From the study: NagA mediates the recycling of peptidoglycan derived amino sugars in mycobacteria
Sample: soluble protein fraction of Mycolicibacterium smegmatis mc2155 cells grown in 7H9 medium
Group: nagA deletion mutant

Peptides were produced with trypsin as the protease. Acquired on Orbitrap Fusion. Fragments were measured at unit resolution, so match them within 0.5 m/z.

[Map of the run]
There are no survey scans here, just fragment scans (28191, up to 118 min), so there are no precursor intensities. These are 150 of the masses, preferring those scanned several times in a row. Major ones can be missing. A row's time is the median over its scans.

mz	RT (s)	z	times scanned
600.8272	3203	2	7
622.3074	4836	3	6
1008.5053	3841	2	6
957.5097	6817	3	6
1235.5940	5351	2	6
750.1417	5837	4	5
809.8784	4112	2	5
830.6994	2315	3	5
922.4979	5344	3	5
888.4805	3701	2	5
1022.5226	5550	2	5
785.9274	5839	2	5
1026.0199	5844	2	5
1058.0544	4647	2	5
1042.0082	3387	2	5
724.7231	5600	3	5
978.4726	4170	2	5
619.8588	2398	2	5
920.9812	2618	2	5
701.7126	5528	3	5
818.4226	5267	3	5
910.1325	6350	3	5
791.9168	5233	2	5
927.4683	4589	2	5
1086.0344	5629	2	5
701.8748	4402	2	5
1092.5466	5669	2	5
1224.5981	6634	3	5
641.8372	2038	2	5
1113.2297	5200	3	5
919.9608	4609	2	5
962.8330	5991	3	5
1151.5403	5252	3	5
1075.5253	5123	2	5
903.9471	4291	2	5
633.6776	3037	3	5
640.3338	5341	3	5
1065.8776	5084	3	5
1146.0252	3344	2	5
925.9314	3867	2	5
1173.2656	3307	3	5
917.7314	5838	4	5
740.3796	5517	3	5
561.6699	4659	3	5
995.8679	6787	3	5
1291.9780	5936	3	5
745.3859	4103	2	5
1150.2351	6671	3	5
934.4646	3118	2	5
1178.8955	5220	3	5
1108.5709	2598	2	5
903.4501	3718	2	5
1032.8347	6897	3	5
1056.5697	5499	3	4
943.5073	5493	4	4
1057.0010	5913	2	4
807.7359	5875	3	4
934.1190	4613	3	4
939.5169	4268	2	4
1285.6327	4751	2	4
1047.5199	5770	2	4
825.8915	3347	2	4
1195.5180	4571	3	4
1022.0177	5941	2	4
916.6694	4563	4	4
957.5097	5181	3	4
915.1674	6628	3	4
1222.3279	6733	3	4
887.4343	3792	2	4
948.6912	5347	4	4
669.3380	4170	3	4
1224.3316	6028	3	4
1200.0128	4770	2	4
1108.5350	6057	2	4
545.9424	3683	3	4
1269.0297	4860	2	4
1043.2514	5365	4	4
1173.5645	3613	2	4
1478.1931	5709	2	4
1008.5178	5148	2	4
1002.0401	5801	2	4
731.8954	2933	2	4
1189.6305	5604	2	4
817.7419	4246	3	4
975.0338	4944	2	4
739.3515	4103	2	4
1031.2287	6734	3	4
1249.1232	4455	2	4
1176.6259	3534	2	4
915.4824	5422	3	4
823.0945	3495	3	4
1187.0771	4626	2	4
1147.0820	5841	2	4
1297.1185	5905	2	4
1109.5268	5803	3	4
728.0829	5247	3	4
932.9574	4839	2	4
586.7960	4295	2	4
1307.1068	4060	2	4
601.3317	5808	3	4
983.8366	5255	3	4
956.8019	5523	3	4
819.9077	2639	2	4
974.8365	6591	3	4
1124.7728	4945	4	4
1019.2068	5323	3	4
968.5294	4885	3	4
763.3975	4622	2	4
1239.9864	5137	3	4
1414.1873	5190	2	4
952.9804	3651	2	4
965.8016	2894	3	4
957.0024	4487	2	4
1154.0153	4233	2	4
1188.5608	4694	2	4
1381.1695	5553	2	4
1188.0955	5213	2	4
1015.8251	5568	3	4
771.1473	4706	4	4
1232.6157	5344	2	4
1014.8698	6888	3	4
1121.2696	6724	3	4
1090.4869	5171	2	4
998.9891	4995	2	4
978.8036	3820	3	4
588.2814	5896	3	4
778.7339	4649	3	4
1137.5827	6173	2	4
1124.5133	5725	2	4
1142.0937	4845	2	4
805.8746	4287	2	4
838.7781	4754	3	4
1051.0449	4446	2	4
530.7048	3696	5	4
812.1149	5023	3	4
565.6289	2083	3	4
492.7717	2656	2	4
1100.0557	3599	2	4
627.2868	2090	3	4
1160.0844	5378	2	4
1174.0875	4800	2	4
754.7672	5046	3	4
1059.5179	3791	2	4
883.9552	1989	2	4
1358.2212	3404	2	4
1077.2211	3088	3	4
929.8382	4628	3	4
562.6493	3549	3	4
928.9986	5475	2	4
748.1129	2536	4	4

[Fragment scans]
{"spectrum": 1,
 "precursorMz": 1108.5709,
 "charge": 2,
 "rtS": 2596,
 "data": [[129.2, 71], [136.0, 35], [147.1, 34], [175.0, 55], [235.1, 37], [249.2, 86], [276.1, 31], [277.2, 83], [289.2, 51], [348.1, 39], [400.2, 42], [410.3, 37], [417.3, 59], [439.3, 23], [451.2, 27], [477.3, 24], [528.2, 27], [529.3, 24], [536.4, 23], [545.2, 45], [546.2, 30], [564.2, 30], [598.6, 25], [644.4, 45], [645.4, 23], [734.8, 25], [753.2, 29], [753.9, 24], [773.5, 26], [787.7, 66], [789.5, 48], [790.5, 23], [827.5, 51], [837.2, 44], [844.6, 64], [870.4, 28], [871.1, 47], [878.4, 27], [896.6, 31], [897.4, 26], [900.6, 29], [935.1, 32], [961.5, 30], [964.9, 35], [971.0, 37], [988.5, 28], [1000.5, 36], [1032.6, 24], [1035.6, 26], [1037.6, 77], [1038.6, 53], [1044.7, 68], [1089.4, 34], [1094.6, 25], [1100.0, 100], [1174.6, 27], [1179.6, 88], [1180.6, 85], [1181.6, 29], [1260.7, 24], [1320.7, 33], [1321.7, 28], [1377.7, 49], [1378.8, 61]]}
Annotated peaks: 129.2 is y1-H2O, 136.0 is imm(Y), 147.1 is y1, 249.2 is a2, 277.2 is b2, 289.2 is y3, 348.1 is b3, 417.3 is y4, 477.3 is b4, 528.2 is y5-NH3, 536.4 is a5, 545.2 is y5, 564.2 is b5, 644.4 is y6, 645.4 is y6 isotope, 773.5 is y7, 844.6 is y8, 870.4 is y16++, 878.4 is b8-H2O, 896.6 is b8, 900.6 is b16++, 935.1 is y17++, 961.5 is y18-H2O++, 1035.6 is b19++, 1094.6 is y10, 1320.7 is y12, 1321.7 is y12 isotope, 1377.7 is y13
Top hit: IYAESFKGPEHLAEVQQAAK
ID confidence: secure, 99%
Source protein: Phosphoglucomutase, alpha-D-glucose phosphate-specific (pgm, A0QUA6)

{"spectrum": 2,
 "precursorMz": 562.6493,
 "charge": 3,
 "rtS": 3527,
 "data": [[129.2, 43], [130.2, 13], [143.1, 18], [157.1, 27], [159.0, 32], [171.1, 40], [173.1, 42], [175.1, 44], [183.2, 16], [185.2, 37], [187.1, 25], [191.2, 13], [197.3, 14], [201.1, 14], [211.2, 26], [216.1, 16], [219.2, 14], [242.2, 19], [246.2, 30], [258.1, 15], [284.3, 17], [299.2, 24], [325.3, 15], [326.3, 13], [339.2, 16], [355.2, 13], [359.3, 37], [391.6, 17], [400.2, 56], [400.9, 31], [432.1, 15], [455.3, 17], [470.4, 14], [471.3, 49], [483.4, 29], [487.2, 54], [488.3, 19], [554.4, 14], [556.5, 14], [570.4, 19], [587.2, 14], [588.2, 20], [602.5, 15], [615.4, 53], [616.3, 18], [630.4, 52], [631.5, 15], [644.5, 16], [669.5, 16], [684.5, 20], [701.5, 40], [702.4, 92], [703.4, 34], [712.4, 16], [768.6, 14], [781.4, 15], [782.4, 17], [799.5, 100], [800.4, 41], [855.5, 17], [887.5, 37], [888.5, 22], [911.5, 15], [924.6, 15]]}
Annotated peaks: 157.1 is y1-H2O, 175.1 is y1, 242.2 is b2, 246.2 is y2, 299.2 is b3, 359.3 is y3, 400.2 is y7++, 455.3 is a5, 483.4 is b5, 487.2 is y4, 488.3 is y4 isotope, 602.5 is y11++, 615.4 is y5, 616.3 is y5 isotope, 630.4 is b6, 631.5 is b6 isotope, 701.5 is b7, 702.4 is y6, 703.4 is y6 isotope, 781.4 is y7-H2O, 782.4 is y7-NH3, 799.5 is y7, 800.4 is y7 isotope, 887.5 is b9, 888.5 is b9 isotope
Top hit: KLGLAFAADPSQQLAR
ID confidence: secure, 99%
Source protein: Adenosine kinase (MSMEG_4270, A0R059)

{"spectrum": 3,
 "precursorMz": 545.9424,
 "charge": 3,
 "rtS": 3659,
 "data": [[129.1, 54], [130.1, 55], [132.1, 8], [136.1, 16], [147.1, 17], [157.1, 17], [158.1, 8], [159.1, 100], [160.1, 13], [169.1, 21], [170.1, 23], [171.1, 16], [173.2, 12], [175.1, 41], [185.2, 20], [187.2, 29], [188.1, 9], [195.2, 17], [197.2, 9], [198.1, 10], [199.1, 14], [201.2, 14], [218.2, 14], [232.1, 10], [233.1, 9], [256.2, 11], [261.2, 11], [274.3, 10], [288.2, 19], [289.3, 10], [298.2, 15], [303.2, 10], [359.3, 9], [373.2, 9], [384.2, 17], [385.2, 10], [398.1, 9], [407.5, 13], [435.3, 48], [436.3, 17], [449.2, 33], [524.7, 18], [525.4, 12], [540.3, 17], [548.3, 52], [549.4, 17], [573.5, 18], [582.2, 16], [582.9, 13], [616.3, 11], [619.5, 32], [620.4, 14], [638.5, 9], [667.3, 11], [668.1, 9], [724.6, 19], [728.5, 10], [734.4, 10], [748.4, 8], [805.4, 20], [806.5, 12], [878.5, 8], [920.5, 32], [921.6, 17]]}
Annotated peaks: 159.1 is imm(W), 175.1 is y1, 198.1 is b2-H2O, 199.1 is b2-NH3, 218.2 is y3++, 288.2 is y2, 384.2 is b4-H2O, 435.3 is y3, 436.3 is y3 isotope, 524.7 is y9++, 540.3 is parent-H2O+++, 548.3 is y4, 549.4 is y4 isotope, 619.5 is y5, 620.4 is y5 isotope, 748.4 is y6, 805.4 is y7, 806.5 is y7 isotope, 920.5 is y8, 921.6 is y8 isotope
Top hit: QSGEWKDGEALFLR
ID confidence: secure, 99%
Source protein: Single-stranded DNA-binding protein (ssb, Q9AFI5)

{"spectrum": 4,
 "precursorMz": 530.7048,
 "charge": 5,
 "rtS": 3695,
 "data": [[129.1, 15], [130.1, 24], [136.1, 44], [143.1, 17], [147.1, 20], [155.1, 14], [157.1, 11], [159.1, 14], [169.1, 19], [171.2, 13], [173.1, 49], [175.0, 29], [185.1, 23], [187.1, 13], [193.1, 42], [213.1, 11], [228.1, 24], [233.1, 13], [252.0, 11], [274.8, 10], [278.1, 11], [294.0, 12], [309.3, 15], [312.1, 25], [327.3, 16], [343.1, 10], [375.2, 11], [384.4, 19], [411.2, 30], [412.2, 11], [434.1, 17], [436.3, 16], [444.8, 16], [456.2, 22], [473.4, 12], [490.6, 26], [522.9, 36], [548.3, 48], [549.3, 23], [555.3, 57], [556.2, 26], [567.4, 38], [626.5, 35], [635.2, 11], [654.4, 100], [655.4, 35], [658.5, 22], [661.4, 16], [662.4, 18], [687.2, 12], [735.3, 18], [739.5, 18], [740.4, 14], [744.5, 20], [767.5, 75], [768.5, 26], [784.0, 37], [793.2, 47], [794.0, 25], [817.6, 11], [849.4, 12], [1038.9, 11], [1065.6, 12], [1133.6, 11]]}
Annotated peaks: 129.1 is a1, 157.1 is y1-H2O or y2++, 175.0 is y1, 274.8 is y4++, 278.1 is b5++, 312.1 is y2, 343.1 is b3, 384.4 is b7++, 411.2 is y3, 412.2 is y3 isotope, 434.1 is b8++, 444.8 is y7++, 456.2 is b4, 548.3 is y4, 549.3 is y4 isotope, 555.3 is b5, 556.2 is b5 isotope, 567.4 is y10++, 654.4 is b6, 655.4 is b6 isotope, 661.4 is y5, 739.5 is a7, 744.5 is y14++, 767.5 is b7, 768.5 is b7 isotope, 784.0 is y15-H2O++, 793.2 is y15++, 1065.6 is b11, 1133.6 is y10
Top hit: RGELVVIVAGAPPGTVGSTNLIHVHR
ID confidence: secure, 99%
Source protein: Pyruvate kinase (pyk, I7GAS3)

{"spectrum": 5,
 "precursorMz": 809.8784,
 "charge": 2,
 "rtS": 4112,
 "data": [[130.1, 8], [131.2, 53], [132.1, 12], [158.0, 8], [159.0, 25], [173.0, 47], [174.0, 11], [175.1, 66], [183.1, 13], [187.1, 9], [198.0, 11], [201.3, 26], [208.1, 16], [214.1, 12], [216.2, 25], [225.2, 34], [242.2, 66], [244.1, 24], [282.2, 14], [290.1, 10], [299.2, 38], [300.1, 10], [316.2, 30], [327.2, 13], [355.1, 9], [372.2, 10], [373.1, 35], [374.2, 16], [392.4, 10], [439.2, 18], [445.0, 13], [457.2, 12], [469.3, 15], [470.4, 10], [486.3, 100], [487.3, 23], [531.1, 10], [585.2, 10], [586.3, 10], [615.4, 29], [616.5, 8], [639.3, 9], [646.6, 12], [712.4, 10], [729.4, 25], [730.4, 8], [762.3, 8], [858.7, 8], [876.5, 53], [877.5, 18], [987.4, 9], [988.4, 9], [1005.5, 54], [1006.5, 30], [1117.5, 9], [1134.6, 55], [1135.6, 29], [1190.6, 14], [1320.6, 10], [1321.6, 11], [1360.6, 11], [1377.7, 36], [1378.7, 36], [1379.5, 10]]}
Annotated peaks: 158.0 is y1-NH3, 159.0 is imm(W), 175.1 is y1, 214.1 is a2, 225.2 is b2-NH3, 242.2 is b2, 282.2 is b3-NH3, 290.1 is y2, 299.2 is b3, 372.2 is y3-NH3, 457.2 is a4, 469.3 is y4-NH3, 486.3 is y4, 487.3 is y4 isotope, 615.4 is y5, 616.5 is y5 isotope, 729.4 is y6, 730.4 is y6 isotope, 876.5 is y7, 877.5 is y7 isotope, 987.4 is b8-NH3, 1005.5 is y8, 1006.5 is y8 isotope, 1117.5 is y9-NH3, 1134.6 is y9, 1135.6 is y9 isotope, 1320.6 is y10, 1360.6 is y11-NH3, 1377.7 is y11, 1378.7 is y11 isotope
Top hit: LQGWEEFNEPVDR
ID confidence: secure, 99%
Source protein: Methoxy mycolic acid synthase 1 (MSMEG_0913, A0QQX8)

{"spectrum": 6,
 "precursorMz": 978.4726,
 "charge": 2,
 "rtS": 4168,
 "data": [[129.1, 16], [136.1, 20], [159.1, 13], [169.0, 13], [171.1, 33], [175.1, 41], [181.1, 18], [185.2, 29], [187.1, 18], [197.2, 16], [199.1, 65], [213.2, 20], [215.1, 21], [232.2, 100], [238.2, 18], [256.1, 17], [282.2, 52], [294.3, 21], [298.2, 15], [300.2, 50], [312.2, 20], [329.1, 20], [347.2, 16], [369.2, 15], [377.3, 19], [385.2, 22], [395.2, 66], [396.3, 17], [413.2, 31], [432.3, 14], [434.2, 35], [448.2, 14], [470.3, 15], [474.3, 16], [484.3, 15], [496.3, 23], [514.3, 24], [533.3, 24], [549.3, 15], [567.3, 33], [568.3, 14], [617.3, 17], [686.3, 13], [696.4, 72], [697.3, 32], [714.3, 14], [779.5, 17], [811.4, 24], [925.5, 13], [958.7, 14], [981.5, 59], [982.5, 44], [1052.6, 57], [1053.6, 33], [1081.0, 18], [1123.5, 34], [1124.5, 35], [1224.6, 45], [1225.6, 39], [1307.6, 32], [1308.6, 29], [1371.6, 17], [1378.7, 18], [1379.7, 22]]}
Annotated peaks: 136.1 is imm(Y), 171.1 is a2, 175.1 is y1, 181.1 is b2-H2O, 199.1 is b2, 215.1 is y2-NH3, 232.2 is y2, 282.2 is b3-H2O, 300.2 is b3, 329.1 is y3-H2O, 347.2 is y3, 385.2 is a4, 395.2 is b4-H2O, 396.3 is b4-H2O isotope, 413.2 is b4, 434.2 is y4, 496.3 is b5-H2O, 514.3 is b5, 533.3 is y5, 567.3 is b6-H2O, 568.3 is b6-H2O isotope, 686.3 is y13++, 696.4 is y6, 697.3 is y6 isotope, 714.3 is b7-H2O, 811.4 is y7, 981.5 is y9, 982.5 is y9 isotope, 1052.6 is y10, 1053.6 is y10 isotope, 1123.5 is y11, 1224.6 is y12, 1225.6 is y12 isotope, 1371.6 is y13
Top hit: TPTLTAM[+15.9949]TAAGLDYVSDGR
ID confidence: secure, 99%
Source protein: Luciferase-like oxidoreductase (MSMEI_6425, I7GFZ2)

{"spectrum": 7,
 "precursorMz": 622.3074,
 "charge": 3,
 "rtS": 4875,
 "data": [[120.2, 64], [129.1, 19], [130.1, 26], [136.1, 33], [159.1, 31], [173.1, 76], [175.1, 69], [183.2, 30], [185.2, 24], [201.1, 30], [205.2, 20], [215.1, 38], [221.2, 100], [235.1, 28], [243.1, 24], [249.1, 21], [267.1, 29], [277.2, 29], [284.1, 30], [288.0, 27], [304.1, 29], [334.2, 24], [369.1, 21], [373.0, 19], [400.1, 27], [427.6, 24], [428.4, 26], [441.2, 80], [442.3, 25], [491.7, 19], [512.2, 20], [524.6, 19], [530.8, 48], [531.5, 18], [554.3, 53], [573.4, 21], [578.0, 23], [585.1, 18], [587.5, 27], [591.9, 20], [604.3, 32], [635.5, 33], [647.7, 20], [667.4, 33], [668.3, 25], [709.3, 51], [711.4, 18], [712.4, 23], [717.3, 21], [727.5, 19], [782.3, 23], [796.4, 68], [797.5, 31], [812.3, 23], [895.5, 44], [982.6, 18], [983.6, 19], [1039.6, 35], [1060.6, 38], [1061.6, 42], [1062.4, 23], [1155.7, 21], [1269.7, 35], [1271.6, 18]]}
Annotated peaks: 120.2 is imm(F), 173.1 is a2, 175.1 is y1, 183.2 is b2-H2O, 201.1 is b2, 221.2 is y3++, 284.1 is b3-H2O, 304.1 is y2, 334.2 is y5++, 441.2 is y3, 491.7 is y8++, 554.3 is y4, 578.0 is y10++, 635.5 is y11++, 667.4 is y5, 709.3 is y12++, 711.4 is b6, 782.3 is y13++, 796.4 is y6, 797.5 is y6 isotope, 895.5 is y7, 982.6 is y8, 1039.6 is y9, 1269.7 is y11
Top hit: LSTFFDDGSVELLHER
ID confidence: secure, 99%
Source protein: Propionyl-CoA carboxylase beta chain (MSMEG_4329, A0R0B6)

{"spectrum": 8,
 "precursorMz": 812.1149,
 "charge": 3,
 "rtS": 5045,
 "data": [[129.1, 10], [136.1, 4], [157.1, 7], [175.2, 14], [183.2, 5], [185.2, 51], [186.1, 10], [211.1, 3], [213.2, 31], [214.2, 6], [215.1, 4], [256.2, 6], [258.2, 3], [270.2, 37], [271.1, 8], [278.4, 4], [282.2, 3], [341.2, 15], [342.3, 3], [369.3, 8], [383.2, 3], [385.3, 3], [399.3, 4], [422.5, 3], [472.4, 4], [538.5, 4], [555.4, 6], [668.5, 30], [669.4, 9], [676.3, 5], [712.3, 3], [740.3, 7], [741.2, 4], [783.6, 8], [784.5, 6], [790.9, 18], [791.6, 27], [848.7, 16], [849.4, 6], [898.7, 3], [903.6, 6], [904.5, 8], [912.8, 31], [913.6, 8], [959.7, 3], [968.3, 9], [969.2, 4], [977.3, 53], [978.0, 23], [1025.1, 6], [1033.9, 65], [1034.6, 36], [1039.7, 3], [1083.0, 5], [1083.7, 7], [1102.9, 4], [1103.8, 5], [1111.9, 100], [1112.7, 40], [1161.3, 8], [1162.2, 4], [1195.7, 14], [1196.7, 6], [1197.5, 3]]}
Annotated peaks: 175.2 is y1, 185.2 is a2, 213.2 is b2, 256.2 is y2-H2O, 270.2 is b3, 278.4 is y5++, 341.2 is a4, 369.3 is b4, 555.4 is y5, 668.5 is y6, 669.4 is y6 isotope, 676.3 is y12++, 783.6 is y7, 790.9 is y15++, 848.7 is y16++, 898.7 is y8, 912.8 is y17++, 968.3 is y18-H2O++, 977.3 is y18++, 1033.9 is y19++, 1111.9 is y21++, 1161.3 is y22++, 1195.7 is y11, 1196.7 is y11 isotope
Top hit: IVGVIEQDTGARPISDDLPALVR
ID confidence: secure, 99%
Source protein: TetR-family transcriptional regulator (MSMEI_0981, I7FZQ1)

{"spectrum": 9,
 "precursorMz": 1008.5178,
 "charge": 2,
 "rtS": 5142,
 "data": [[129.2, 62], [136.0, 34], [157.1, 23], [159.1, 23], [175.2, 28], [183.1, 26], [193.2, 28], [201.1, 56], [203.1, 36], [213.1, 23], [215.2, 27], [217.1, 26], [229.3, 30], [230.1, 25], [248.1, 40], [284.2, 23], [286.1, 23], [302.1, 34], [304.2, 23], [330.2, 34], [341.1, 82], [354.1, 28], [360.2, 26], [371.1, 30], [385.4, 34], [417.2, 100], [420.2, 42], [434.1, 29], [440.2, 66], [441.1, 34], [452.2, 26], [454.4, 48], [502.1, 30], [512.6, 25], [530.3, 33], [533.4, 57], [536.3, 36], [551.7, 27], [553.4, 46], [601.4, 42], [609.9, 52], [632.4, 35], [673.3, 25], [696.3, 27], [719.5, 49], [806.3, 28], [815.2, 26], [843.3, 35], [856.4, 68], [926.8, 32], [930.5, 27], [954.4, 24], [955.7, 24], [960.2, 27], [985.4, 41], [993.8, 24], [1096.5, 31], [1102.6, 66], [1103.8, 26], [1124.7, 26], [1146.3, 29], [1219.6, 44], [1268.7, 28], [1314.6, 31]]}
Annotated peaks: 129.2 is y1-H2O, 175.2 is a2, 203.1 is b2, 217.1 is y2-NH3, 284.2 is b3-H2O, 302.1 is b3, 304.2 is y3-NH3, 417.2 is b4, 434.1 is y4, 530.3 is b5, 533.4 is y5, 601.4 is y11++, 719.5 is y7, 856.4 is y8, 1102.6 is y10, 1103.8 is y10 isotope, 1314.6 is y12
Top hit: SDVDLGDIVFVHGEVISSK
ID confidence: secure, 99%
Source protein: Lysine--tRNA ligase (lysS, A0R577)

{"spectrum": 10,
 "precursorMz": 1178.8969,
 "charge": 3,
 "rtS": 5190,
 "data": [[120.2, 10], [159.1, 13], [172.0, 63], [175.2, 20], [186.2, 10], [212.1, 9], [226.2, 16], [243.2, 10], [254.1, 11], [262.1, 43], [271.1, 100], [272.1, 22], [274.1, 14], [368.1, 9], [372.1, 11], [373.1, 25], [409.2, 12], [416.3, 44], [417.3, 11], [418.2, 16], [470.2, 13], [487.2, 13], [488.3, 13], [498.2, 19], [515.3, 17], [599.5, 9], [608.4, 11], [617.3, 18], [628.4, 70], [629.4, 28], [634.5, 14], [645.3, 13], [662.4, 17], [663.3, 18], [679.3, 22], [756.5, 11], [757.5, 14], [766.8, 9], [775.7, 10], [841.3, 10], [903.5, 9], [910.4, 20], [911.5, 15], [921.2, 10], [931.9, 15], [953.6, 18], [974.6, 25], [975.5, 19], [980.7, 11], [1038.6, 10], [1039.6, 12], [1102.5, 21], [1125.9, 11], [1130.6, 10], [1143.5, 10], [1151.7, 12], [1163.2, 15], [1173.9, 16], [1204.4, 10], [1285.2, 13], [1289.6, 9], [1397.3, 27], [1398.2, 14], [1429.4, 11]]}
Annotated peaks: 120.2 is imm(F), 159.1 is imm(W), 172.0 is b2, 175.2 is y1, 243.2 is a3, 254.1 is b3-NH3, 271.1 is b3, 416.3 is y3, 417.3 is y3 isotope, 418.2 is b4, 608.4 is y10++, 628.4 is y5, 629.4 is y5 isotope, 679.3 is b6, 756.5 is y6, 903.5 is y7, 974.6 is y8, 975.5 is y8 isotope, 1102.5 is y9, 1151.7 is b20-H2O++
Top hit: NGVFNFPQSGTHNWAYWGQQLQAM[+15.9949]KPDLQR
ID confidence: probable, 90%
Source protein: Esterase (MSMEI_6230, I7GFQ8)

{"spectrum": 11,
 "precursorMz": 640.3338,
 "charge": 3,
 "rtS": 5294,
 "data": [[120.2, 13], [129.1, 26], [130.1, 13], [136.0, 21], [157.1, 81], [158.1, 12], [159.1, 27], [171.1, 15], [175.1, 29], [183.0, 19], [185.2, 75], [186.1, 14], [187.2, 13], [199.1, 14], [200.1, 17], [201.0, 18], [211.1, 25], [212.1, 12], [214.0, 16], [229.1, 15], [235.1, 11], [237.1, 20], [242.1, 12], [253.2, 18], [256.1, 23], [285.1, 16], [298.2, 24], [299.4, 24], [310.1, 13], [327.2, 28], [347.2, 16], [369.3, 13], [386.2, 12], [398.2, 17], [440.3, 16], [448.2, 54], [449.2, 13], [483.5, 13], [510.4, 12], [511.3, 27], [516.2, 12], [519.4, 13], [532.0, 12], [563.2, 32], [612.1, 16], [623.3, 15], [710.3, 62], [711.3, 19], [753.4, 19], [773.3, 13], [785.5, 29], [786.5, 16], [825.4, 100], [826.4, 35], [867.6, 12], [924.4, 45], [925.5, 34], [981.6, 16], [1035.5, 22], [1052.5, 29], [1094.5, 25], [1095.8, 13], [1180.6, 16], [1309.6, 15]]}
Annotated peaks: 120.2 is imm(F), 157.1 is a2 or y1-H2O, 175.1 is y1, 185.2 is b2, 298.2 is b3, 347.2 is y3, 369.3 is b4, 440.3 is b5, 448.2 is y4, 449.2 is y4 isotope, 511.3 is b6, 563.2 is y5, 710.3 is y6, 711.3 is y6 isotope, 825.4 is y7, 826.4 is y7 isotope, 867.6 is b10, 924.4 is y8, 925.5 is y8 isotope, 1035.5 is y9-NH3, 1052.5 is y9, 1094.5 is b12, 1180.6 is y11, 1309.6 is y12
Top hit: AILAAAVEGAQVDFDTATR
ID confidence: secure, 99%
Source protein: 3-hydroxyacyl-CoA dehydrogenase (MSMEG_5720, A0R465)

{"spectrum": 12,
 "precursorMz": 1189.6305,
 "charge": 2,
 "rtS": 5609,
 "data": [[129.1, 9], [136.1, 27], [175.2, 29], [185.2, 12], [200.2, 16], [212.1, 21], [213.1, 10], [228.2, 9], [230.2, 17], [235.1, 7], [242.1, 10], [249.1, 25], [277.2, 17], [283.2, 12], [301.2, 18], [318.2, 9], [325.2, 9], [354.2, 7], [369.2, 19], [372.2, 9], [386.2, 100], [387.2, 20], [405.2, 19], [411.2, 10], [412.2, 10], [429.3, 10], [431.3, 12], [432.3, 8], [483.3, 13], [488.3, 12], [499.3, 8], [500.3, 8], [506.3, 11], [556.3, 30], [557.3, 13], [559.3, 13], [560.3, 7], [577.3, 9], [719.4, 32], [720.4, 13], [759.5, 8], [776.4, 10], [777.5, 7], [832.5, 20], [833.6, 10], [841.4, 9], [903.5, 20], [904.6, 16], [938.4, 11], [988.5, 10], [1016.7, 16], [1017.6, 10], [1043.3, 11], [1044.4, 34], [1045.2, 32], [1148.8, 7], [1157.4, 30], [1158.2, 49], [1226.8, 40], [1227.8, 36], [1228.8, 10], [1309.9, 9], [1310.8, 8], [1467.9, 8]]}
Annotated peaks: 175.2 is y1, 249.1 is a2, 277.2 is b2, 369.2 is y3-NH3, 386.2 is y3, 405.2 is b3, 488.3 is b4-H2O, 499.3 is y4, 506.3 is b4, 556.3 is y5, 557.3 is y5 isotope, 559.3 is b5-H2O, 577.3 is b5, 719.4 is y6, 720.4 is y6 isotope, 759.5 is b7-NH3, 776.4 is b7, 832.5 is y7, 833.6 is y7 isotope, 903.5 is y8, 988.5 is b10-NH3, 1016.7 is y9, 1017.6 is y9 isotope, 1226.8 is y11, 1227.8 is y11 isotope
Top hit: YIQTAQAAGTM[+15.9949]PILALYGIPNR
ID confidence: secure, 99%
Source protein: Glucanase (celA, I7GG38)

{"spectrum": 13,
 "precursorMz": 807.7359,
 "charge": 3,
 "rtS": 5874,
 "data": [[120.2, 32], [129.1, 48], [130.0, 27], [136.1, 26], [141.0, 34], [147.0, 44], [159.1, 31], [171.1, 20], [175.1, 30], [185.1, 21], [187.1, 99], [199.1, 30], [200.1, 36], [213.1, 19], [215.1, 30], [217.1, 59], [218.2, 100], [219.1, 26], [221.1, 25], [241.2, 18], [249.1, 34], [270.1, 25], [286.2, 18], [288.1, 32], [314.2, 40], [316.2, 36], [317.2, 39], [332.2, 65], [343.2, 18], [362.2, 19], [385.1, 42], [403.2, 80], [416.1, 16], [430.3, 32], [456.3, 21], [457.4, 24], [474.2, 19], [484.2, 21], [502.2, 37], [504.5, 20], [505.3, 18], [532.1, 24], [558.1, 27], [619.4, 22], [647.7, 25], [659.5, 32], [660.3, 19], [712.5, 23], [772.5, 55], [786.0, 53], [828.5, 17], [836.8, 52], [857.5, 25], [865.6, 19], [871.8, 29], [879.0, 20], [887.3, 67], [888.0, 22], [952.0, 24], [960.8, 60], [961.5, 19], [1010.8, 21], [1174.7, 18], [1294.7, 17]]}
Annotated peaks: 120.2 is imm(F), 129.1 is y1-H2O, 147.0 is y1, 159.1 is a2, 187.1 is b2, 200.1 is y2-H2O, 218.2 is y2, 270.1 is b3-H2O, 288.1 is b3, 317.2 is y3, 385.1 is b4-H2O, 403.2 is b4, 430.3 is y4, 474.2 is a5, 484.2 is b5-H2O, 502.2 is b5, 558.1 is y15+++, 619.4 is y11++, 647.7 is y12++, 659.5 is y6, 712.5 is y13++, 772.5 is y7, 786.0 is y14++, 836.8 is y15++, 887.3 is y16++, 960.8 is y17++, 1294.7 is y12
Top hit: ADTDVFTTFEGDNHVLTQLVAK
ID confidence: secure, 99%
Source protein: acyl-CoA oxidase (MSMEG_4474, A0R0Q9)

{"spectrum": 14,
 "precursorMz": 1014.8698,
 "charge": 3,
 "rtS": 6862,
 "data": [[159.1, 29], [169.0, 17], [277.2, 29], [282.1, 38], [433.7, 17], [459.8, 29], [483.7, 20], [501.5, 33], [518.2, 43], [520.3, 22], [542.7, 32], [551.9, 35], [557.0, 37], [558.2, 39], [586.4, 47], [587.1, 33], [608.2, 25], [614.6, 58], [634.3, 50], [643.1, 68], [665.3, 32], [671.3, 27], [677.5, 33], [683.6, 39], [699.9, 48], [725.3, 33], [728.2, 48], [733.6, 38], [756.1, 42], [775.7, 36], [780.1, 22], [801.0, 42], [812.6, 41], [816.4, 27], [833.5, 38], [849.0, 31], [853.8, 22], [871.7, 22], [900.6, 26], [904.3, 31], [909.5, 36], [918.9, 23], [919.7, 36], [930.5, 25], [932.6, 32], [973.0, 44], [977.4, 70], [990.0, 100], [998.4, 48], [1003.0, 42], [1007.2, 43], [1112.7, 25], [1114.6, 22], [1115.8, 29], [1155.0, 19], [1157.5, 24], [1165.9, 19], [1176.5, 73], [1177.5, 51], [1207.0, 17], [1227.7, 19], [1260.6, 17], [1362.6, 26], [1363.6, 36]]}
Annotated peaks: 159.1 is imm(W), 501.5 is b10++, 518.2 is y5, 520.3 is b5, 558.2 is b11++, 614.6 is b12++, 643.1 is b13++, 665.3 is y6, 699.9 is b14++, 756.1 is b15++, 812.6 is y7, 816.4 is b8-NH3, 833.5 is b8, 930.5 is b9, 1114.6 is b11, 1176.5 is y10, 1177.5 is y10 isotope, 1227.7 is b12, 1362.6 is y11
Top hit: TAPLHQNAPALLGLIGLWYSNFFGAQSR
ID confidence: secure, 99%
Source protein: Glucose-6-phosphate isomerase (pgi, A0R3N9)

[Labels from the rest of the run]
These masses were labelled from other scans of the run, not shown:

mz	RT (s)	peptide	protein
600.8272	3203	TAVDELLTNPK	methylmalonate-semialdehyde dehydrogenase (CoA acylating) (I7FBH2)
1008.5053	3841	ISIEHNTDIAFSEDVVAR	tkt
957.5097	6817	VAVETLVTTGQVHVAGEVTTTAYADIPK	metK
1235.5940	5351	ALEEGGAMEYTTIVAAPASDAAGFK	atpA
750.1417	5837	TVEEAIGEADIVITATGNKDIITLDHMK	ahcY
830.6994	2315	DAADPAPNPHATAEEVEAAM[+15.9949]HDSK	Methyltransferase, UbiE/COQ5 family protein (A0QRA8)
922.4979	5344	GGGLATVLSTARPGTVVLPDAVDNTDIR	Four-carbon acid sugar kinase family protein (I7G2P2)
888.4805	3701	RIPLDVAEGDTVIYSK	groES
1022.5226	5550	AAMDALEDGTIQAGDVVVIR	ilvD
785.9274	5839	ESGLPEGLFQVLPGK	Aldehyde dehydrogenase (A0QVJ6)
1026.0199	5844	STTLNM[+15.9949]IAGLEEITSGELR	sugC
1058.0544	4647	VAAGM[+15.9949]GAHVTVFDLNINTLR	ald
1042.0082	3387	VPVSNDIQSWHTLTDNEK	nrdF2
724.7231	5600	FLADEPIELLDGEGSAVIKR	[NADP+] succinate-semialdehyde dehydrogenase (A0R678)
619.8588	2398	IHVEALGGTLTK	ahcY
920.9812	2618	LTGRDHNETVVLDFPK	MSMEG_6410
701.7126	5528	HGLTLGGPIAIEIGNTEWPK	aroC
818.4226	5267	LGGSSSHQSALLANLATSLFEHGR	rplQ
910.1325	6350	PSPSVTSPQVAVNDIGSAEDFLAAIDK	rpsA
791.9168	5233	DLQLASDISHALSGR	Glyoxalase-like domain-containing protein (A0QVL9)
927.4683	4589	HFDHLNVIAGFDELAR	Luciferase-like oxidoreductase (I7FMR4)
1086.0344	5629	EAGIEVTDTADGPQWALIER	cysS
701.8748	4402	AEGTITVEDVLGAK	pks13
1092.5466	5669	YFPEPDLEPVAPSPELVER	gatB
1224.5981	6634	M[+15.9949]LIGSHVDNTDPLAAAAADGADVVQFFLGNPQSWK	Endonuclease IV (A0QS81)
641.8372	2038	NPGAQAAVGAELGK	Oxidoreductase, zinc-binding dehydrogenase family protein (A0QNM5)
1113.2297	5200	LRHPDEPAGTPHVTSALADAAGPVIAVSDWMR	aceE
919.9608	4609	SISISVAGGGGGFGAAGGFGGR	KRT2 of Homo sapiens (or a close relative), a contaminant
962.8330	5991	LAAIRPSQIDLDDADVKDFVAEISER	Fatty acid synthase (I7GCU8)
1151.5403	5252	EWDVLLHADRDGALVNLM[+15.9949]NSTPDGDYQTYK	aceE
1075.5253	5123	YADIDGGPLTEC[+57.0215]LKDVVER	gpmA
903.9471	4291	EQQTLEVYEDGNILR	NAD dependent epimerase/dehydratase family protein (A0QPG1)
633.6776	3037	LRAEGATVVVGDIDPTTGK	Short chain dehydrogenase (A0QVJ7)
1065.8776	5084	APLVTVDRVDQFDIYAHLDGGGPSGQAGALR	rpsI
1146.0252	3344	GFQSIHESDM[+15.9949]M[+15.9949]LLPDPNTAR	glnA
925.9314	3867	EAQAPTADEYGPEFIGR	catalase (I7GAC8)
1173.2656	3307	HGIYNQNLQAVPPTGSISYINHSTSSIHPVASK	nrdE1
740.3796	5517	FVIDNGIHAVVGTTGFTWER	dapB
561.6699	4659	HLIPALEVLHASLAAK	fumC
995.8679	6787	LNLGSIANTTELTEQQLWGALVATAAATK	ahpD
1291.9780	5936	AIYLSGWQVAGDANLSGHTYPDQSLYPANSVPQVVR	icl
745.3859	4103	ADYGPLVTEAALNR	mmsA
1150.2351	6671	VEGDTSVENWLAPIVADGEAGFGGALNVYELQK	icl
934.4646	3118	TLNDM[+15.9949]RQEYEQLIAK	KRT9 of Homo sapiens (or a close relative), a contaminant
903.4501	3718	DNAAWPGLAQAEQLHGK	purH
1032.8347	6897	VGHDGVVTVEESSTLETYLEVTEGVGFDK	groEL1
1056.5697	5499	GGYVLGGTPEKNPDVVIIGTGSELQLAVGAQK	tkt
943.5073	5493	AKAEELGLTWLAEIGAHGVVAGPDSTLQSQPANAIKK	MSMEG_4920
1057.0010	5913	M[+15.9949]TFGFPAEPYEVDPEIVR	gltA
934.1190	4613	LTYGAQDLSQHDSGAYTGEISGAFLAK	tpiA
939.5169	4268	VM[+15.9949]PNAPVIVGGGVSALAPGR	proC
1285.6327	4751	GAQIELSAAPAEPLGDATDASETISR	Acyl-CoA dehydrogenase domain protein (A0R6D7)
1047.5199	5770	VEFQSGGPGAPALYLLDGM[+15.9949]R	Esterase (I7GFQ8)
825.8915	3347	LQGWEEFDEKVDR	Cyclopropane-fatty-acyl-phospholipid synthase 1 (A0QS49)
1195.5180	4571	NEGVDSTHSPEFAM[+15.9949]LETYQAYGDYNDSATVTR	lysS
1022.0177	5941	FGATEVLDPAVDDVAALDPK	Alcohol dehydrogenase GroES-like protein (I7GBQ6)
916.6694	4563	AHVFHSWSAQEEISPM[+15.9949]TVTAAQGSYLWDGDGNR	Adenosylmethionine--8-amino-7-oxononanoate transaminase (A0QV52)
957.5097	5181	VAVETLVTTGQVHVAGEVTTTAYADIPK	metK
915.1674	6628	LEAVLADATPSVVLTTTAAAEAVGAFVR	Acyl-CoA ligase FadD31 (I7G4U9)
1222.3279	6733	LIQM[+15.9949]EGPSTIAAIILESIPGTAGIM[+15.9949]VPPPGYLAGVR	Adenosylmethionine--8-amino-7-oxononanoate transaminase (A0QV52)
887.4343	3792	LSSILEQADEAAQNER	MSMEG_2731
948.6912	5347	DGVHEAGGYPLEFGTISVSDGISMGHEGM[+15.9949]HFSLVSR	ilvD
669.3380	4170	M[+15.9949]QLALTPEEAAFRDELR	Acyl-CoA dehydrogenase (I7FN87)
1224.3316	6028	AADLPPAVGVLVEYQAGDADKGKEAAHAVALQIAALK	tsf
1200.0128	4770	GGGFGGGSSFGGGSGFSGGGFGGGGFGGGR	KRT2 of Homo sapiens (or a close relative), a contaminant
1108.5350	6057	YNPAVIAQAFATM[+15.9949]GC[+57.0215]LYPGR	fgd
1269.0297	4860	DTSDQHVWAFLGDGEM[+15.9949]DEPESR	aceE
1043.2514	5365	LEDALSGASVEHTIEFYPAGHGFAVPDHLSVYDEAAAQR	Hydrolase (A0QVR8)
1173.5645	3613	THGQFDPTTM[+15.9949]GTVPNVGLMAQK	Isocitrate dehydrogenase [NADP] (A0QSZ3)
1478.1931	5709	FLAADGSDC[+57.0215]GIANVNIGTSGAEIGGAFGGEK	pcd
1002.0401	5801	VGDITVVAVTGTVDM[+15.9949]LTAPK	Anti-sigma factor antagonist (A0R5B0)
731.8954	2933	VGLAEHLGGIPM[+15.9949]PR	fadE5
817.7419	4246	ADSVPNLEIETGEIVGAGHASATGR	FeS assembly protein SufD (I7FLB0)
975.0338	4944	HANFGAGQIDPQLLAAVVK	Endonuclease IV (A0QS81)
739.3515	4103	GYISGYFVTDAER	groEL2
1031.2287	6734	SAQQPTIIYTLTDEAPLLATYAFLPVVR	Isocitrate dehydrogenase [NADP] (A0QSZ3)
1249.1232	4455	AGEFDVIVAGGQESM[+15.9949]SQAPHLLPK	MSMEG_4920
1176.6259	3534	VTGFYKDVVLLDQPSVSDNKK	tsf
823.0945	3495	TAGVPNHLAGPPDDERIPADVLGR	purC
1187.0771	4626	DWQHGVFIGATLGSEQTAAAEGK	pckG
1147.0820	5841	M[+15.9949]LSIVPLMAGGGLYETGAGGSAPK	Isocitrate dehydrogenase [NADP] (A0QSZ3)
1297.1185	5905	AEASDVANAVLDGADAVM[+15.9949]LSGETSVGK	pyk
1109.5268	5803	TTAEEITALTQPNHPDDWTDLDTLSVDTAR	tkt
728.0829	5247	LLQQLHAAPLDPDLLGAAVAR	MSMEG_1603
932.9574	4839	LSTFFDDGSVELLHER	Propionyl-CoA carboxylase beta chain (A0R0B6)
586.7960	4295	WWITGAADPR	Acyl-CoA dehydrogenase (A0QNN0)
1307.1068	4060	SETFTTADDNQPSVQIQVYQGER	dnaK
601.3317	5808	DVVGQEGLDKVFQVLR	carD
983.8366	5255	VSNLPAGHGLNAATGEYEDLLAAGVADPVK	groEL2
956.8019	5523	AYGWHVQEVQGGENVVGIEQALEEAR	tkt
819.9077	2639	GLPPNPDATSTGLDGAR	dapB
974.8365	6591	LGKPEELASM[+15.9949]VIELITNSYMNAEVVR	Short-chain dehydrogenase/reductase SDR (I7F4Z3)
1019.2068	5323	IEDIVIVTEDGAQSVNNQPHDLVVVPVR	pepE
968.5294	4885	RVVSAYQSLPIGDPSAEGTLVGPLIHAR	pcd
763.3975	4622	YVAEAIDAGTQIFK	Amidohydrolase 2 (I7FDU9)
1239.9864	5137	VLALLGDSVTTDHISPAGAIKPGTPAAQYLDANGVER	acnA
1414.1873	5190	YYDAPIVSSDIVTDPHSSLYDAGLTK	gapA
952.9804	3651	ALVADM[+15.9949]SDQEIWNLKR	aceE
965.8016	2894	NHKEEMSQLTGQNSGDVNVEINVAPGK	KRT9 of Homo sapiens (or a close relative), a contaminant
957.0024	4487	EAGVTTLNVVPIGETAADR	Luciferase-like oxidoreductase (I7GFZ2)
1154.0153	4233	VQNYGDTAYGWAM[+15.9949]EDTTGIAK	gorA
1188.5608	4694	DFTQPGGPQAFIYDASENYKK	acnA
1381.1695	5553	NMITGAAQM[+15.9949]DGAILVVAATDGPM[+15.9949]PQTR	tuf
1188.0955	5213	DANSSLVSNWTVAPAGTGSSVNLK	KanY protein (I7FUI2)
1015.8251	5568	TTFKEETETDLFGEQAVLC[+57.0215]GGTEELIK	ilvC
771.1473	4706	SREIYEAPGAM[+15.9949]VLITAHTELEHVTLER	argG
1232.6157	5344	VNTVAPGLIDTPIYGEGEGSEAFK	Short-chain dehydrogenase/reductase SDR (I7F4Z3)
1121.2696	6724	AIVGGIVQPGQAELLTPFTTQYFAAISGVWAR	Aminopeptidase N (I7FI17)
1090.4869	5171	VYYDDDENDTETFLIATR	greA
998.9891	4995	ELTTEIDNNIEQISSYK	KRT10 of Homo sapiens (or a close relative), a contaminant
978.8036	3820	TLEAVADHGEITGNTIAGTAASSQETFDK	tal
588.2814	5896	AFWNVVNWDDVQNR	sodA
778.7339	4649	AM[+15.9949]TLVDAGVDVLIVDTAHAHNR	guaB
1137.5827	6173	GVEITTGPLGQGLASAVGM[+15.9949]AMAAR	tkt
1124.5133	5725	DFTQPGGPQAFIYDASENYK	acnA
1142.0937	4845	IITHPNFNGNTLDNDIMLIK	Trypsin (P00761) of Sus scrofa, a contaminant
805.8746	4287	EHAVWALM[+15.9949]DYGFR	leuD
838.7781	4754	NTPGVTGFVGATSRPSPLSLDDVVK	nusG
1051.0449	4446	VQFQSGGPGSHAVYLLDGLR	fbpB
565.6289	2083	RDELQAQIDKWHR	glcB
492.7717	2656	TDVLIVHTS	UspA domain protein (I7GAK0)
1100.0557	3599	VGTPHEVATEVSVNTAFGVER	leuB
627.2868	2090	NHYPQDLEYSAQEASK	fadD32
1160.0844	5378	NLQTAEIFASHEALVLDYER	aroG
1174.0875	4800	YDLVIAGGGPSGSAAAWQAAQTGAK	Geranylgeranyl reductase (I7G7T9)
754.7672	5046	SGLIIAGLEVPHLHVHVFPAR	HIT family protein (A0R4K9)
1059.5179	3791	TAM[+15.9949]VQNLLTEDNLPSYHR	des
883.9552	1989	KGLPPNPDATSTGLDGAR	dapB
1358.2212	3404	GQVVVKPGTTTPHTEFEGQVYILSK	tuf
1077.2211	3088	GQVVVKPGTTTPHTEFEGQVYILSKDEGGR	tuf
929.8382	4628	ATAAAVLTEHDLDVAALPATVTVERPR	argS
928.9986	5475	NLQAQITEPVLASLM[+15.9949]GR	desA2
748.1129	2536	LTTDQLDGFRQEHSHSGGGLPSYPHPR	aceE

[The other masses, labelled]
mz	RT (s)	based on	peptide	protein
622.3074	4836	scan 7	LSTFFDDGSVELLHER	Propionyl-CoA carboxylase beta chain (A0R0B6)
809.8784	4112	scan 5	LQGWEEFNEPVDR	Methoxy mycolic acid synthase 1 (A0QQX8)
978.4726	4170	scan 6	TPTLTAM[+15.9949]TAAGLDYVSDGR	Luciferase-like oxidoreductase (I7GFZ2)
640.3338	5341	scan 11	AILAAAVEGAQVDFDTATR	3-hydroxyacyl-CoA dehydrogenase (A0R465)
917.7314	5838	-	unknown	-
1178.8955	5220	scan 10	NGVFNFPQSGTHNWAYWGQQLQAM[+15.9949]KPDLQR	Esterase (I7GFQ8)
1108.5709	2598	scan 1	IYAESFKGPEHLAEVQQAAK	pgm
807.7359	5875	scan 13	ADTDVFTTFEGDNHVLTQLVAK	acyl-CoA oxidase (A0R0Q9)
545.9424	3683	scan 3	QSGEWKDGEALFLR	ssb
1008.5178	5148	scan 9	SDVDLGDIVFVHGEVISSK	lysS
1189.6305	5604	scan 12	YIQTAQAAGTM[+15.9949]PILALYGIPNR	celA
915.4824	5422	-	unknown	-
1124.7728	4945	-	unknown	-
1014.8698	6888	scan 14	TAPLHQNAPALLGLIGLWYSNFFGAQSR	pgi
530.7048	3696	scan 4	RGELVVIVAGAPPGTVGSTNLIHVHR	pyk
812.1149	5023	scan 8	IVGVIEQDTGARPISDDLPALVR	TetR-family transcriptional regulator (I7FZQ1)
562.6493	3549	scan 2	KLGLAFAADPSQQLAR	Adenosine kinase (A0R059)

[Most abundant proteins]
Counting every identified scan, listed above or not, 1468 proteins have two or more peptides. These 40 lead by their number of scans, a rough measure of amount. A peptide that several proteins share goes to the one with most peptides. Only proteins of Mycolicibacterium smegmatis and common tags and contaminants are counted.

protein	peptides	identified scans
Fatty acid synthase (MSMEI_4637, I7GCU8)	166	348
Elongation factor Tu (tuf, A0QS98)	38	311
Aconitate hydratase A (acnA, A0QX20)	60	188
Polyribonucleotide nucleotidyltransferase (pnp, A0QVQ5)	56	168
Biotin-dependent acyl-coenzyme A carboxylase alpha3 subunit (accA3, I7G6G9)	38	167
Isocitrate dehydrogenase [NADP] (MSMEG_1654, A0QSZ3)	46	160
Pyruvate dehydrogenase E1 component (aceE, A0R0B0)	47	148
Keratin, type II cytoskeletal 1 (KRT1, P04264, Homo sapiens), a common contaminant	46	148
Transketolase (tkt, A0QWY0)	43	140
Adenosylhomocysteinase (ahcY, A4ZHR8)	38	140
Chaperonin GroEL 2 (groEL2, A0QQU5)	42	135
Pyruvate kinase (pyk, I7GAS3)	38	133
3-hydroxyacyl-CoA dehydrogenase (MSMEG_5720, A0R465)	54	131
Elongation factor Ts (tsf, A0QVB9)	34	126
Chaperone protein DnaK (dnaK, A0QQC8)	45	118
Broad-specificity linear acyl-CoA dehydrogenase FadE5 (fadE5, Q3L887)	42	118
DNA-directed RNA polymerase subunit beta' (rpoC, A0QS66)	68	116
Linear gramicidin synthetase subunit D (mps2, Q3L891)	73	115
Non-ribosomal peptide synthetase (mps1, Q3L892)	73	112
Propionyl-CoA carboxylase beta chain (MSMEG_1813, A0QTE7)	34	111
Ketol-acid reductoisomerase (NADP(+)) (ilvC, A0QUX8)	32	110
Keratin, type I cytoskeletal 9 (KRT9, P35527, Homo sapiens), a common contaminant	32	110
S-adenosylmethionine synthase (metK, A0QWT3)	30	107
Small ribosomal subunit protein bS1 (rpsA, A0QYY6)	40	106
Long-chain-fatty-acid--AMP ligase FadD32 (fadD32, A0R618)	38	103
Succinate--CoA ligase [ADP-forming] subunit beta (sucC, A0R3M4)	26	99
Ferredoxin-dependent glutamate synthase 1 (MSMEG_6459, A0R684)	54	98
Dihydroxy-acid dehydratase (ilvD, I7FCR6)	35	97
ATP-dependent Clp protease ATP-binding subunit ClpC1 (clpC1, A0R574)	49	96
Ribonucleoside-diphosphate reductase subunit alpha 1 (nrdE1, P0CG99)	43	96
DNA-directed RNA polymerase subunit beta (rpoB, P60281)	58	95
Propionyl-CoA carboxylase beta chain (MSMEG_4329, A0R0B6)	35	93
Leucine--tRNA ligase (leuS, A0R7H5)	45	90
Aminopeptidase N (MSMEI_4573, I7FI17)	41	90
Multifunctional 2-oxoglutarate metabolism enzyme (kgd, A0R2B1)	53	88
Fumarate hydratase class II (fumC, A0R2U8)	25	88
Citrate synthase (gltA, A0R417)	32	87
PgPepO oligopeptidase Metallo peptidase MEROPS family M13 (MSMEI_0227, I7FCS2)	48	85
Isocitrate lyase (icl, I7G4E1)	28	85
Polyketide synthase PKS13 (pks13, I7FMV0)	50	84